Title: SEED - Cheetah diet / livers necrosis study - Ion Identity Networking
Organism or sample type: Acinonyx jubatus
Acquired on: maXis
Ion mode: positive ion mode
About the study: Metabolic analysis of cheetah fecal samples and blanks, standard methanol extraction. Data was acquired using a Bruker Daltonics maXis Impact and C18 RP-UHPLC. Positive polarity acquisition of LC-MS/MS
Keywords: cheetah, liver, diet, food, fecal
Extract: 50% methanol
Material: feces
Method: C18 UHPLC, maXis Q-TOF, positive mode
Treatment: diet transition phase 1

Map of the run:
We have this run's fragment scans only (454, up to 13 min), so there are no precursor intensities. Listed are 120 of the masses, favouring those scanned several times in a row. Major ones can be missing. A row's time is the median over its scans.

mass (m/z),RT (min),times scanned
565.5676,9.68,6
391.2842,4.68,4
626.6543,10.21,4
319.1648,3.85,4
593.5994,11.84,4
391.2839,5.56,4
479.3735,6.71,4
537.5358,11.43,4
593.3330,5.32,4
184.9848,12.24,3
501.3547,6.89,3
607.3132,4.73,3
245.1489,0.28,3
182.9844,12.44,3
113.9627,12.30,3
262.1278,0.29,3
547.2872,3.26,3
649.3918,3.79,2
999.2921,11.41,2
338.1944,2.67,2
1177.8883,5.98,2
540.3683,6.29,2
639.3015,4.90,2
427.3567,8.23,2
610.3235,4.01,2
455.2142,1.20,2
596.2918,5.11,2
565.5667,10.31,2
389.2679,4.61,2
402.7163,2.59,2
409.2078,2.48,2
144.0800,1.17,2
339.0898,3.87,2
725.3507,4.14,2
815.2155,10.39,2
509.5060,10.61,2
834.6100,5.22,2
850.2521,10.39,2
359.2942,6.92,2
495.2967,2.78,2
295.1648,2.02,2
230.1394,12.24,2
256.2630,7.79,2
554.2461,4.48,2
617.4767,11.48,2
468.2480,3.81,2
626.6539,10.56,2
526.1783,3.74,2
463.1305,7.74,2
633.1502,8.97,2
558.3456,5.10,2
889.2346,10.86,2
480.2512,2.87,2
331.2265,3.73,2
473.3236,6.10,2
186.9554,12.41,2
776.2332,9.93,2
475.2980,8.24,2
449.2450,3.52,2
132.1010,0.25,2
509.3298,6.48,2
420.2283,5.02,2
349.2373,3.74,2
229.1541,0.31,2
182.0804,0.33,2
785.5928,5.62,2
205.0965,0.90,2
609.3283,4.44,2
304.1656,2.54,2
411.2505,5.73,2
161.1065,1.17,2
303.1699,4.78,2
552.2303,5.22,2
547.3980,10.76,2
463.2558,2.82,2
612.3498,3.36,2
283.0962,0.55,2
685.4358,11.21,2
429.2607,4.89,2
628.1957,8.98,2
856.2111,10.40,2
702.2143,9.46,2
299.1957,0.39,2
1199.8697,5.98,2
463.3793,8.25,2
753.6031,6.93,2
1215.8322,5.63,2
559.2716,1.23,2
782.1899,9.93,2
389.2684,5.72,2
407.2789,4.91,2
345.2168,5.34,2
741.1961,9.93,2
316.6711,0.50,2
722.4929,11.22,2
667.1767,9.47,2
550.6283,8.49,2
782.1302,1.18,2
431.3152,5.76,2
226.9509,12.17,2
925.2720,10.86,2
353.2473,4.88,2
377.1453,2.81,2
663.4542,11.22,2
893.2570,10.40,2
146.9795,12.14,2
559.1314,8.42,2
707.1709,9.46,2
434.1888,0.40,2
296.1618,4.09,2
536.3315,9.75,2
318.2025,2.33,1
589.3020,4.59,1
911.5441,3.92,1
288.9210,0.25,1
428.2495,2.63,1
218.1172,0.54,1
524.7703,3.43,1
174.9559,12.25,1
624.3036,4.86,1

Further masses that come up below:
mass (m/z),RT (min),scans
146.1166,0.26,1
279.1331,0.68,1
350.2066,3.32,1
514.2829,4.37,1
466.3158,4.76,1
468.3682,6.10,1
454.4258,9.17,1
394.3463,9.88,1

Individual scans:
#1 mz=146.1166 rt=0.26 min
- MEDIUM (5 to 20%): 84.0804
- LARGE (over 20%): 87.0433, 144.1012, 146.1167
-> [M]+ of C7H16NO2; best candidate, uncertain: Acetylcholine, CC(=O)OCC[N+](C)(C)C.
Ranked candidates for C7H16NO2 [M]+:
- 57% Acetylcholine, CC(=O)OCC[N+](C)(C)C
- 9% Deoxycarnitine, C[N+](C)(C)CCCC(=O)O
- 34% other
Peaks:
- 146.1167 precursor
- 87.0433 C4H7O2+ (C3H9N lost)
- 84.0804 C5H10N+ (C2H6O2 lost)

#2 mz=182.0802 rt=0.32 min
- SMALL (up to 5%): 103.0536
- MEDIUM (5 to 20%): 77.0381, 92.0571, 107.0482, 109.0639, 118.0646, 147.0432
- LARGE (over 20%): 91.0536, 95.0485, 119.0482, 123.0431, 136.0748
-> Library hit: Tyrosine; C9H11NO3; [M+H]+; NC(Cc1ccc(O)cc1)C(=O)O.
Peaks:
- 147.0432 C9H7O2+ (H2O + NH3 lost)
- 136.0748 C8H10NO+ tyrosine immonium
- 123.0431 C7H7O2+ (C2H5NO lost)
- 119.0482 C8H7O+ (CH5NO2 lost)
- 118.0646 C8H8N+ (CH2O2 + H2O lost)
- 109.0639 C7H9O+ (*Cc1ccc(O)cc1)
- 107.0482 C7H7O+ hydroxybenzyl
- 103.0536 C8H7+ (CH5NO3 lost)
- 95.0485 C6H7O+ (*c1ccc(O)cc1)
- 91.0536 C7H7+ benzyl/tropylium
- 77.0381 C6H5+ phenyl

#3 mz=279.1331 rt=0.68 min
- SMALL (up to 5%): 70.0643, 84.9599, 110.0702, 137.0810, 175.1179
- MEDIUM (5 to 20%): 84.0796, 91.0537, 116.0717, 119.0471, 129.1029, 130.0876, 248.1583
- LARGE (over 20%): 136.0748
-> [M+H]+ of C14H18N2O4; probably tyrosyl-proline, NC(Cc1ccc(O)cc1)C(=O)N1CCCC1C(=O)O or a near isomer. Likely class: Carboxylic acids and derivatives. This scan alone may not settle the call.
Peaks:
- 136.0748 C8H10NO+
- 91.0537 C7H7+
- 84.0796 C5H10N+
- 70.0643 C4H8N+

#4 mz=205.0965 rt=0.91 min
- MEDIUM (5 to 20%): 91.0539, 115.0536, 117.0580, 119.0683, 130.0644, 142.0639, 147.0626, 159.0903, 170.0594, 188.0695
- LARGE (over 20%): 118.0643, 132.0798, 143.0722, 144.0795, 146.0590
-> Putatively Tryptophan (C11H12N2O2, [M+H]+): NC(Cc1c[nH]c2ccccc12)C(=O)O.
Peaks:
- 188.0695 C11H10NO2+ (NH3 lost)
- 170.0594 C11H8NO+ (H2O + NH3 lost)
- 159.0903 C10H11N2+ tryptophan immonium
- 146.0590 C9H8NO+ (C2H5NO lost)
- 144.0795 C10H10N+ (CH3NO2 lost)
- 143.0722 C10H9N+•
- 142.0639 C10H8N+ (CH5NO2 lost)
- 132.0798 C9H10N+ (*Cc1c[nH]c2ccccc12)
- 130.0644 C9H8N+ indolylmethyl (quinolinium)
- 118.0643 C8H8N+ (*c1c[nH]c2ccccc12)
- 115.0536 C9H7+ (C2H6N2O2 lost)
- 91.0539 C7H7+

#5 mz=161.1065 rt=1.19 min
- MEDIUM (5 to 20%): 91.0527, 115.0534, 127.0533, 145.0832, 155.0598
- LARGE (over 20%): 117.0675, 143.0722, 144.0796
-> Likely Tryptamine, NCCc1c[nH]c2ccccc12 (C10H12N2, [M+H]+). Likely class: Indoles and derivatives.
Ranked candidates for C10H12N2 [M+H]+:
- 83% Tryptamine, NCCc1c[nH]c2ccccc12
- 17% other
Peaks:
- 144.0796 C10H10N+ (NH3 lost)
- 143.0722 C10H9N+•
- 115.0534 C9H7+ (CH6N2 lost)

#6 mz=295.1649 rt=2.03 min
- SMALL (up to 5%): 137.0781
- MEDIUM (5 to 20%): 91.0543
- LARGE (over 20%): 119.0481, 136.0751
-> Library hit: H-Tyr-Leu-OH; C15H22N2O4; [M+H]+; CC(C)CC(NC(=O)C(N)Cc1ccc(O)cc1)C(=O)O. The isomer H-Tyr-Ile-OH (CCC(C)C(NC(=O)C(N)Cc1ccc(O)cc1)C(=O)O) fits about as well. (Organic acids and derivatives > Carboxylic acids and derivatives).
Peaks:
- 136.0751 C8H10NO+
- 119.0481 C8H7O+
- 91.0543 C7H7+

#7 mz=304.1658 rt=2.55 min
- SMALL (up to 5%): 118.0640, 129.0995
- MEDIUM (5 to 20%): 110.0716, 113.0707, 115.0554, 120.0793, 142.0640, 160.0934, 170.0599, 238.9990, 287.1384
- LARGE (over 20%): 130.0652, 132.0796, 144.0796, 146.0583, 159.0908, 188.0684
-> [M+H]+ of C16H21N3O3; probably tryptophylvaline, CC(C)C(NC(=O)C(N)Cc1c[nH]c2ccccc12)C(=O)O or a near isomer. Likely class: Carboxylic acids and derivatives.
Peaks:
- 287.1384 C16H19N2O3+ (NH3 lost)
- 170.0599 C11H8NO+
- 159.0908 C10H11N2+
- 146.0583 C9H8NO+
- 144.0796 C10H10N+
- 142.0640 C10H8N+
- 132.0796 C9H10N+
- 130.0652 C9H8N+
- 120.0793 C8H10N+
- 118.0640 C8H8N+
- 113.0707 C5H9N2O+

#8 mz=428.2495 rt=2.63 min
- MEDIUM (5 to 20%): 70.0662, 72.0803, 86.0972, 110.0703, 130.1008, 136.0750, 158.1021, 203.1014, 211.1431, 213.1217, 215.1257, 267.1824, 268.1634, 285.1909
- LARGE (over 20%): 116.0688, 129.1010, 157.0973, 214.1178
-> [M+H]+ of C19H33N5O6; a weak lead is CC(C)C(NC(=O)CN)C(=O)NCC(=O)NC(C(=O)N1CCCC1C(=O)O)C(C)C or something close to it.
Peaks:
- 285.1909 C13H25N4O3+
- 268.1634 C13H22N3O3+
- 214.1178 C9H16N3O3+
- 213.1217 C10H17N2O3+
- 211.1431 C11H19N2O2+
- 203.1014 C8H15N2O4+
- 136.0750 C8H10NO+
- 129.1010 C6H13N2O+
- 110.0703 C5H8N3+
- 72.0803 C4H10N+

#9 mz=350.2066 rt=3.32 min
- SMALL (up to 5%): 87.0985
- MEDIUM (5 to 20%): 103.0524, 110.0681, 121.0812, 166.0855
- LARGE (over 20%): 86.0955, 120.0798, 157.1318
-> [M+H]+ of C18H27N3O4; a weak lead is Ile-Ala-Phe, CCC(C)C(N)C(=O)NC(C)C(=O)NC(Cc1ccccc1)C(=O)O or something close to it. Likely class: Polypeptides.
Peaks:
- 166.0855 C9H12NO2+
- 157.1318 C8H17N2O+
- 120.0798 C8H10N+
- 86.0955 C5H12N+

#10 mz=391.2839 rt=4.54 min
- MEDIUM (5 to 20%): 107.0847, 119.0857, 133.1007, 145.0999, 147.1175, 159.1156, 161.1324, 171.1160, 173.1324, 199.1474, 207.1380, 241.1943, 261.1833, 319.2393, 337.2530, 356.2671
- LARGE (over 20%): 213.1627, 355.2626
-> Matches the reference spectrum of cholic acid. Formula C24H40O5, ion [M+H-H2O]+, structure CC(CCC(=O)O)C1CCC2C3C(O)CC4CC(O)CCC4(C)C3CC(O)C12C.
Peaks:
- 355.2626 C24H35O2+ (2 H2O lost)
- 319.2393 C24H31+
- 261.1833 C17H25O2+
- 241.1943 C18H25+
- 213.1627 C16H21+
- 199.1474 C15H19+
- 173.1324 C13H17+
- 171.1160 C13H15+
- 161.1324 C12H17+
- 159.1156 C12H15+
- 145.0999 C11H13+
- 133.1007 C10H13+
- 119.0857 C9H11+
- 107.0847 C8H11+

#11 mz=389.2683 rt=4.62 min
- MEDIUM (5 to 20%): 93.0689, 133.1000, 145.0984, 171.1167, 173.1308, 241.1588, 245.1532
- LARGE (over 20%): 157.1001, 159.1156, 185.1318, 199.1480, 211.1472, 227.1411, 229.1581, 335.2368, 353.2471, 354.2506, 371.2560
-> Level 2: 3alpha,6beta,7beta,12alpha-Tetrahydroxy-5beta-cholan-24-oic Acid | C24H40O6 | [M+H-2H2O]+ | CC(CCC(=O)O)C1CCC2C3C(O)C(O)C4CC(O)CCC4(C)C3CC(O)C12C.
Peaks:
- 371.2560 C24H35O3+ (H2O lost)
- 353.2471 C24H33O2+ (2 H2O lost)
- 335.2368 C24H31O+ (3 H2O lost)
- 245.1532 C16H21O2+
- 229.1581 C16H21O+
- 227.1411 C16H19O+
- 211.1472 C16H19+
- 199.1480 C15H19+
- 185.1318 C14H17+
- 173.1308 C13H17+
- 171.1167 C13H15+
- 159.1156 C12H15+
- 157.1001 C12H13+
- 133.1000 C10H13+

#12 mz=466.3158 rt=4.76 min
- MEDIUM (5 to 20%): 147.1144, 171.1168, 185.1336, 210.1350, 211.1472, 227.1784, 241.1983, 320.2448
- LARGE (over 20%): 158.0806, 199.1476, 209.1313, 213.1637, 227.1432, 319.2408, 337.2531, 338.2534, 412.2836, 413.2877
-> Likely glycocholic acid, CC(CCC(=O)NCC(=O)O)C1CCC2C3C(O)CC4CC(O)CCC4(C)C3CC(O)C12C (C26H43NO6, [M+H]+). Likely class: Steroids and steroid derivatives.
Ranked candidates for C26H43NO6 [M+H]+:
- 87% glycocholic acid, CC(CCC(=O)NCC(=O)O)C1CCC2C3C(O)CC4CC(O)CCC4(C)C3CC(O)C12C
- 13% other
Peaks:
- 412.2836 C26H38NO3+ (3 H2O lost)
- 338.2534 C16H36NO6+
- 319.2408 C24H31+
- 227.1784 C17H23+
- 213.1637 C16H21+
- 211.1472 C16H19+
- 209.1313 C16H17+
- 199.1476 C15H19+
- 171.1168 C13H15+
- 158.0806 C7H12NO3+ (*C(C)CCC(=O)NCC(=O)O)

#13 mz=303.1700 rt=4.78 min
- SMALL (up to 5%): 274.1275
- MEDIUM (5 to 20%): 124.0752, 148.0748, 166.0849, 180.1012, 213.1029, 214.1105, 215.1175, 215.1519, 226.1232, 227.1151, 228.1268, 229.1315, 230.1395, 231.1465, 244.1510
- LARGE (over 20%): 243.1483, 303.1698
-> [M+H]+ of C17H22N2O3; a weak lead is CCC1=C(C)C(=O)NC1=Cc1[nH]c(C)c(CCC(=O)O)c1C or something close to it. Likely class: Tetrapyrroles and derivatives.
Ranked candidates for C17H22N2O3 [M+H]+:
- 10% CCC1=C(C)C(=O)NC1=Cc1[nH]c(C)c(CCC(=O)O)c1C
- 4% CCC1=C(CC)C(=Cc2[nH]cc(CCC(=O)O)c2C)NC1=O
- 3% CCC1=C(C)C(=O)NC1=Cc1cc(C)c(CCCC(=O)O)[nH]1
- 83% other
Peaks:
- 303.1698 precursor
- 243.1483 C15H19N2O+ (C2H4O2 lost)
- 230.1395 C14H18N2O+•
- 229.1315 C14H17N2O+ (C3H6O2 lost)
- 215.1175 C13H15N2O+ (C4H8O2 lost)
- 180.1012 C10H14NO2+
- 166.0849 C9H12NO2+
- 148.0748 C9H10NO+
- 124.0752 C7H10NO+

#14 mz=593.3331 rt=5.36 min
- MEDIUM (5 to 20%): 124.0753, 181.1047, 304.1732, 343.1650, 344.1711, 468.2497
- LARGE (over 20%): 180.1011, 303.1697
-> [M+H]+ of C33H44N4O6; best candidate, uncertain: Urobilinogen, CCC1=C(C)C(Cc2[nH]c(Cc3[nH]c(CC4NC(=O)C(C)=C4CC)c(C)c3CCC(=O)O)c(CCC(=O)O)c2C)NC1=O. Likely class: Tetrapyrroles and derivatives.
Ranked candidates for C33H44N4O6 [M+H]+:
- 69% Urobilinogen, CCC1=C(C)C(Cc2[nH]c(Cc3[nH]c(CC4NC(=O)C(C)=C4CC)c(C)c3CCC(=O)O)c(CCC(=O)O)c2C)NC1=O
- 6% CCC1=C(C)C(Cc2[nH]c(Cc3[nH]c(CC4NC(=O)C(CC)=C4C)c(C)c3CCC(=O)O)c(CCC(=O)O)c2C)NC1=O
- 25% other
Peaks:
- 468.2497 C31H34NO3+
- 343.1650 C19H23N2O4+
- 303.1697 C17H23N2O3+
- 180.1011 C10H14NO2+
- 124.0753 C7H10NO+

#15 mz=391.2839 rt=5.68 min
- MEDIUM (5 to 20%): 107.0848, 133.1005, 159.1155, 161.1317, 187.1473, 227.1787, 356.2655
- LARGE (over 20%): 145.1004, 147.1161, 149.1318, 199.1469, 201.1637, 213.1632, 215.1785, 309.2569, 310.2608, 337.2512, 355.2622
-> C24H38O4, seen as [M+H]+. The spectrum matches 12-Ketolithocholic acid, CC(CCC(=O)O)C1CCC2C3CCC4CC(O)CCC4(C)C3CC(=O)C12C (MSI level 2).
Peaks:
- 355.2622 C24H35O2+ (2 H2O lost)
- 337.2512 C24H33O+ (3 H2O lost)
- 309.2569 C23H33+
- 227.1787 C17H23+
- 215.1785 C16H23+
- 213.1632 C16H21+
- 201.1637 C15H21+
- 199.1469 C15H19+
- 187.1473 C14H19+
- 161.1317 C12H17+
- 159.1155 C12H15+
- 149.1318 C11H17+
- 147.1161 C11H15+
- 145.1004 C11H13+
- 133.1005 C10H13+
- 107.0848 C8H11+

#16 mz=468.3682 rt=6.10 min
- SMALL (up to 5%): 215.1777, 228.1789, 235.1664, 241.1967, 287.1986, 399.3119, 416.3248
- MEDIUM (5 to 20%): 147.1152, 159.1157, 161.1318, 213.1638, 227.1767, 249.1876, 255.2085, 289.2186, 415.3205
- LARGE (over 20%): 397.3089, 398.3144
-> Likely trihydroxycholestanoic acid, CC(CCCC(C)C1CCC2C3C(O)CC4CC(O)CCC4(C)C3CC(O)C12C)C(=O)O (C27H46O5, [M+NH4]+). Likely class: Steroids and steroid derivatives.
Ranked candidates for C27H46O5 [M+NH4]+:
- 74% trihydroxycholestanoic acid, CC(CCCC(C)C1CCC2C3C(O)CC4CC(O)CCC4(C)C3CC(O)C12C)C(=O)O
- 3% CC(CCCC(C)C1CC(O)C2C3C(O)CC4CC(O)CCC4(C)C3CCC12C)C(=O)O
- 23% other
Peaks:
- 415.3205 C27H43O3+ (2 H2O + NH3 lost)
- 397.3089 C27H41O2+
- 255.2085 C19H27+
- 215.1777 C16H23+
- 161.1318 C12H17+
- 159.1157 C12H15+
- 147.1152 C11H15+

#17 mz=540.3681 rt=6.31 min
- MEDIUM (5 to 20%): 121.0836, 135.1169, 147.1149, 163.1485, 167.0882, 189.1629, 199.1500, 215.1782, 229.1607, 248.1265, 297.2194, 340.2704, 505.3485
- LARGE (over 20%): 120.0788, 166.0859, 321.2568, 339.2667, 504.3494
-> [M+H]+ of C33H49NO5; probably Phe-DCA, CC(CCC(=O)NC(Cc1ccccc1)C(=O)O)C1CCC2C3CCC4CC(O)CCC4(C)C3CC(O)C12C or a near isomer. Likely class: Steroids and steroid derivatives. This scan alone may not settle the call.
Ranked candidates for C33H49NO5 [M+H]+:
- 33% Phe-DCA, CC(CCC(=O)NC(Cc1ccccc1)C(=O)O)C1CCC2C3CCC4CC(O)CCC4(C)C3CC(O)C12C
- 8% Phenylalanine conjugated chenodeoxycholic acid, CC(CCC(=O)NC(Cc1ccccc1)C(=O)O)C1CCC2C3C(O)CC4CC(O)CCC4(C)C3CCC12C
- 59% other
Peaks:
- 339.2667 C24H35O+
- 321.2568 C24H33+
- 297.2194 C21H29O+
- 248.1265 C14H18NO3+
- 215.1782 C16H23+
- 189.1629 C14H21+
- 166.0859 C9H12NO2+
- 135.1169 C10H15+

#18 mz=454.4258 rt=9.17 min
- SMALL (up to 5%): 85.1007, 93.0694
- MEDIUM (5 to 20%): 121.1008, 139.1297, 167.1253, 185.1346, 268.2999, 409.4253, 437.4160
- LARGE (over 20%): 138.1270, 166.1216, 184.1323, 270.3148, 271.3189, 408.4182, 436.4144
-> [M+H]+ of C28H55NO3; a weak lead is 10-(octadecylamino)-10-oxodecanoic acid, CCCCCCCCCCCCCCCCCCNC(=O)CCCCCCCCC(=O)O or something close to it. Likely class: Fatty Acyls.
Peaks:
- 436.4144 C28H54NO2+ (H2O lost)
- 408.4182 C27H54NO+ (CH2O2 lost)
- 270.3148 C18H40N+
- 184.1323 C10H18NO2+
- 166.1216 C10H16NO+
- 138.1270 C9H16N+
- 121.1008 C9H13+
- 93.0694 C7H9+
- 85.1007 C6H13+

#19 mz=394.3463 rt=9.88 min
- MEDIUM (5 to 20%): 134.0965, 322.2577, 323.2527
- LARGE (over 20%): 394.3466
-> [M+H]+ of C28H43N; probably DODPA, CC(C)(C)CC(C)(C)c1ccc(Nc2ccc(C(C)(C)CC(C)(C)C)cc2)cc1 or a near isomer. Likely class: Benzene and substituted derivatives. This scan alone may not settle the call.
Ranked candidates for C28H43N [M+H]+:
- 43% DODPA, CC(C)(C)CC(C)(C)c1ccc(Nc2ccc(C(C)(C)CC(C)(C)C)cc2)cc1
- 9% CCCCCC(C)(C)c1ccc(Nc2ccc(C(C)(C)CCCCC)cc2)cc1
- 3% CCCC(C)C(C)(C)c1ccc(Nc2ccc(C(C)(C)C(C)CCC)cc2)cc1
- 45% other
Peaks:
- 394.3466 precursor
- 134.0965 C9H12N+

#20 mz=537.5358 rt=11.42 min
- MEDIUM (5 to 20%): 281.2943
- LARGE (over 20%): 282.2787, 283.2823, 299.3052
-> [M+H]+ of C34H68N2O2; a weak lead is N-[2-(hexadecanoylamino)ethyl]hexadecanamide, CCCCCCCCCCCCCCCC(=O)NCCNC(=O)CCCCCCCCCCCCCCC or something close to it. Likely class: Fatty Acyls.
Peaks:
- 299.3052 C18H39N2O+
- 282.2787 C18H36NO+
- 281.2943 C18H37N2+

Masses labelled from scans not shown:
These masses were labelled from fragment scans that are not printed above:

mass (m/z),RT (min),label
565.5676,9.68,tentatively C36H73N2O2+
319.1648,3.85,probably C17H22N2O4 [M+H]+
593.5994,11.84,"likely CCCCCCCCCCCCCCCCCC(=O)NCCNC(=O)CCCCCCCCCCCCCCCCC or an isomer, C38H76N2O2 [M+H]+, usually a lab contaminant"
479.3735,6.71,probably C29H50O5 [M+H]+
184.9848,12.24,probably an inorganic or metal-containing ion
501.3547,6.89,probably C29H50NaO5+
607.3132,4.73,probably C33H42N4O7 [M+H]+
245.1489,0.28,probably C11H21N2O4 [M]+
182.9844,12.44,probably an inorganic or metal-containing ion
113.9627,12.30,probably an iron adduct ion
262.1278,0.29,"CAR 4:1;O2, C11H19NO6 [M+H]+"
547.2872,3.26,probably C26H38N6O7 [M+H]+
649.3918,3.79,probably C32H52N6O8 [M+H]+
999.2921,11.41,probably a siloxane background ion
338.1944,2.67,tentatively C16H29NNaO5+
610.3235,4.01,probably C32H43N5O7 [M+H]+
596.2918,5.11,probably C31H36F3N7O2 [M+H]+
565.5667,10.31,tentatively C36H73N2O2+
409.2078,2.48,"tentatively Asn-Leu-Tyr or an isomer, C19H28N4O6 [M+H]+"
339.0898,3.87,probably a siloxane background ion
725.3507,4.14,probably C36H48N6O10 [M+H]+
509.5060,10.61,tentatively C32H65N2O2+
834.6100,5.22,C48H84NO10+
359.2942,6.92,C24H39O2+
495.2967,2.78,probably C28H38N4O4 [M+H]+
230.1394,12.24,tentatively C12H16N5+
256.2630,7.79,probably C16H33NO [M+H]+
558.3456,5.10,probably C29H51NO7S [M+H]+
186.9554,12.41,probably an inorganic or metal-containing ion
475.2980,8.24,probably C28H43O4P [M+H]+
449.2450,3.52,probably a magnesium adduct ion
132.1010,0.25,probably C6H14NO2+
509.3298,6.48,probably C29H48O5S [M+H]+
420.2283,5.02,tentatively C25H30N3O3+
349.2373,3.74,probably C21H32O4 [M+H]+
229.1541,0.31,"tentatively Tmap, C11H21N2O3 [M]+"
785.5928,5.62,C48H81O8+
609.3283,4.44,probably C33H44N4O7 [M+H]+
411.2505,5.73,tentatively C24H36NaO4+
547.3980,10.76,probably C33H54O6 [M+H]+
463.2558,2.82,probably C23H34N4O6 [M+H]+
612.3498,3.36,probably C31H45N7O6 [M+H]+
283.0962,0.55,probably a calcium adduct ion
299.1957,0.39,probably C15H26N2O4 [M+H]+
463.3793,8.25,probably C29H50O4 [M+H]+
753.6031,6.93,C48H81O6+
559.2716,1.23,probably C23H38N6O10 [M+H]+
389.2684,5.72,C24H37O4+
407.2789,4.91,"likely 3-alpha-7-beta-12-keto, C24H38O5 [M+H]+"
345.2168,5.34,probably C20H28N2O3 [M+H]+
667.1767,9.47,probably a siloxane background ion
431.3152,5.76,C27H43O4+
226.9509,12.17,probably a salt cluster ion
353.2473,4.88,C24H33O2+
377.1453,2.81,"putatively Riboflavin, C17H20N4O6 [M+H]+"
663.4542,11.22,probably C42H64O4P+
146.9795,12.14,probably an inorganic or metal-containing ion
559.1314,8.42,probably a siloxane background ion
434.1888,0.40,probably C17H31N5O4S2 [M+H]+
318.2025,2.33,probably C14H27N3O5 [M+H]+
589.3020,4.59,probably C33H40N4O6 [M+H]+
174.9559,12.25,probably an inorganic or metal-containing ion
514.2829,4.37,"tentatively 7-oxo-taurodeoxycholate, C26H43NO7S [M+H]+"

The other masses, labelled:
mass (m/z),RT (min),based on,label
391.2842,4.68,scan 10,"putatively cholic acid, C24H40O5 [M+H-H2O]+"
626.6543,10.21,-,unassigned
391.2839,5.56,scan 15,"putatively 12-Ketolithocholic acid, C24H38O4 [M+H]+"
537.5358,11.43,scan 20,"tentatively N-[2-(hexadecanoylamino)ethyl]hexadecanamide or an isomer, C34H68N2O2 [M+H]+, usually a lab contaminant"
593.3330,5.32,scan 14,"tentatively Urobilinogen, C33H44N4O6 [M+H]+"
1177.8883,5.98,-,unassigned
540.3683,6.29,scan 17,"likely Phe-DCA or an isomer, C33H49NO5 [M+H]+"
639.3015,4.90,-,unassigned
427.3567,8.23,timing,probably [M+H-2H2O]+ of the molecule that gives 463.3793 (C29H50O4)
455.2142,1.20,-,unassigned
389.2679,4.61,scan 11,"putatively 3alpha,6beta,7beta,12alpha-Tetrahydroxy-5beta-cholan-24-oic Acid, C24H40O6 [M+H-2H2O]+"
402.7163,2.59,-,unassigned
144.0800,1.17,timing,probably [M+H-NH3]+ of the molecule that gives 161.1065 (likely Tryptamine)
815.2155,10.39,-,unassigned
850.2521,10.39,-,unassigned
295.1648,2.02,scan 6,"putatively H-Tyr-Leu-OH or an isomer, C15H22N2O4 [M+H]+"
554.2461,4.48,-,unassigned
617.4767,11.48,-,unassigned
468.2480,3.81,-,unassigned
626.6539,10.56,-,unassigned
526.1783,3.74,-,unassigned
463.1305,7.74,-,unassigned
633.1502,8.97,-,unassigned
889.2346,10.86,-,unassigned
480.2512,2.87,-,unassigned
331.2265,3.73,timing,probably [M+H-H2O]+ of the molecule that gives 349.2373 (C21H32O4)
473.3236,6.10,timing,probably [M+Na]+ of the molecule that gives 468.3682 (likely trihydroxycholestanoic acid)
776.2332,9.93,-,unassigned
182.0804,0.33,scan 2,"putatively Tyrosine, C9H11NO3 [M+H]+"
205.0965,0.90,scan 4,"putatively Tryptophan, C11H12N2O2 [M+H]+"
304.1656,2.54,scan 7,"likely tryptophylvaline or an isomer, C16H21N3O3 [M+H]+"
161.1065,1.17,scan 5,"likely Tryptamine, C10H12N2 [M+H]+"
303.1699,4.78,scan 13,"tentatively CCC1=C(C)C(=O)NC1=Cc1[nH]c(C)c(CCC(=O)O)c1C or an isomer, C17H22N2O3 [M+H]+"
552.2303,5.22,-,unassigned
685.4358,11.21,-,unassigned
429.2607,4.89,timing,probably [M+Na]+ of the molecule that gives 407.2789 (likely 3-alpha-7-beta-12-keto)
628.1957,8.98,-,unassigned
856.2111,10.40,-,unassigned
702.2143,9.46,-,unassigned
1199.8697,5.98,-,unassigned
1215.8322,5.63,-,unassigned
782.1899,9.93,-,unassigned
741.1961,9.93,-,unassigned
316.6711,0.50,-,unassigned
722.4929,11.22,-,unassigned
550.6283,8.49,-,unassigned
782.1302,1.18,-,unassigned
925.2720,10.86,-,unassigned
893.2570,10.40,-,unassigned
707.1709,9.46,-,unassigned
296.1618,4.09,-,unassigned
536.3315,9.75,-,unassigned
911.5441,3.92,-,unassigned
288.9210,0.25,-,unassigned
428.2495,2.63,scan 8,"tentatively CC(C)C(NC(=O)CN)C(=O)NCC(=O)NC(C(=O)N1CCCC1C(=O)O)C(C)C or an isomer, C19H33N5O6 [M+H]+"
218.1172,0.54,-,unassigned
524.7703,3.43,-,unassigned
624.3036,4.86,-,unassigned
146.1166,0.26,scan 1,"tentatively Acetylcholine, C7H16NO2 [M]+"
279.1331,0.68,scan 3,"likely tyrosyl-proline or an isomer, C14H18N2O4 [M+H]+"
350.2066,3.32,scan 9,"tentatively Ile-Ala-Phe or an isomer, C18H27N3O4 [M+H]+"
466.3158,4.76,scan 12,"likely glycocholic acid, C26H43NO6 [M+H]+"
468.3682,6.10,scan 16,"likely trihydroxycholestanoic acid, C27H46O5 [M+NH4]+"
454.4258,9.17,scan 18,"tentatively 10-(octadecylamino)-10-oxodecanoic acid or an isomer, C28H55NO3 [M+H]+, usually a lab contaminant"
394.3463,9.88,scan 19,"likely DODPA or an isomer, C28H43N [M+H]+, usually a lab contaminant"

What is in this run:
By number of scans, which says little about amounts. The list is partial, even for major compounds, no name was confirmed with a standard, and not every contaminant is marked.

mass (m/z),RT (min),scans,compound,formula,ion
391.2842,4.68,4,putatively cholic acid,C24H40O5,[M+H-H2O]+
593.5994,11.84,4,"likely CCCCCCCCCCCCCCCCCC(=O)NCCNC(=O)CCCCCCCCCCCCCCCCC or an isomer, usually a lab contaminant",C38H76N2O2,[M+H]+
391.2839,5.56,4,putatively 12-Ketolithocholic acid,C24H38O4,[M+H]+
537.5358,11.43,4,"tentatively N-[2-(hexadecanoylamino)ethyl]hexadecanamide or an isomer, usually a lab contaminant",C34H68N2O2,[M+H]+
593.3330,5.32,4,tentatively Urobilinogen,C33H44N4O6,[M+H]+
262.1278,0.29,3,CAR 4:1;O2,C11H19NO6,[M+H]+
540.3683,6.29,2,likely Phe-DCA or an isomer,C33H49NO5,[M+H]+
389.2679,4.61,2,"putatively 3alpha,6beta,7beta,12alpha-Tetrahydroxy-5beta-cholan-24-oic Acid",C24H40O6,[M+H-2H2O]+
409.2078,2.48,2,tentatively Asn-Leu-Tyr or an isomer,C19H28N4O6,[M+H]+
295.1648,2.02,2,putatively H-Tyr-Leu-OH or an isomer,C15H22N2O4,[M+H]+
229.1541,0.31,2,tentatively Tmap,C11H21N2O3,[M]+
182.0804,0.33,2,putatively Tyrosine,C9H11NO3,[M+H]+
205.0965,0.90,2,putatively Tryptophan,C11H12N2O2,[M+H]+
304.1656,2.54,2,likely tryptophylvaline or an isomer,C16H21N3O3,[M+H]+
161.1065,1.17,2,likely Tryptamine,C10H12N2,[M+H]+
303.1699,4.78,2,tentatively CCC1=C(C)C(=O)NC1=Cc1[nH]c(C)c(CCC(=O)O)c1C or an isomer,C17H22N2O3,[M+H]+
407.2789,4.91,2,likely 3-alpha-7-beta-12-keto,C24H38O5,[M+H]+
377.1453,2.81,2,putatively Riboflavin,C17H20N4O6,[M+H]+
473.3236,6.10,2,likely trihydroxycholestanoic acid,C27H46O5,probably [M+Na]+
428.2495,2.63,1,tentatively CC(C)C(NC(=O)CN)C(=O)NCC(=O)NC(C(=O)N1CCCC1C(=O)O)C(C)C or an isomer,C19H33N5O6,[M+H]+
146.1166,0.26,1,tentatively Acetylcholine,C7H16NO2,[M]+
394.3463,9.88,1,"likely DODPA or an isomer, usually a lab contaminant",C28H43N,[M+H]+
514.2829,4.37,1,tentatively 7-oxo-taurodeoxycholate,C26H43NO7S,[M+H]+
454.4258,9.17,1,"tentatively 10-(octadecylamino)-10-oxodecanoic acid or an isomer, usually a lab contaminant",C28H55NO3,[M+H]+
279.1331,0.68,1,likely tyrosyl-proline or an isomer,C14H18N2O4,[M+H]+
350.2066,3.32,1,tentatively Ile-Ala-Phe or an isomer,C18H27N3O4,[M+H]+
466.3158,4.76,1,likely glycocholic acid,C26H43NO6,[M+H]+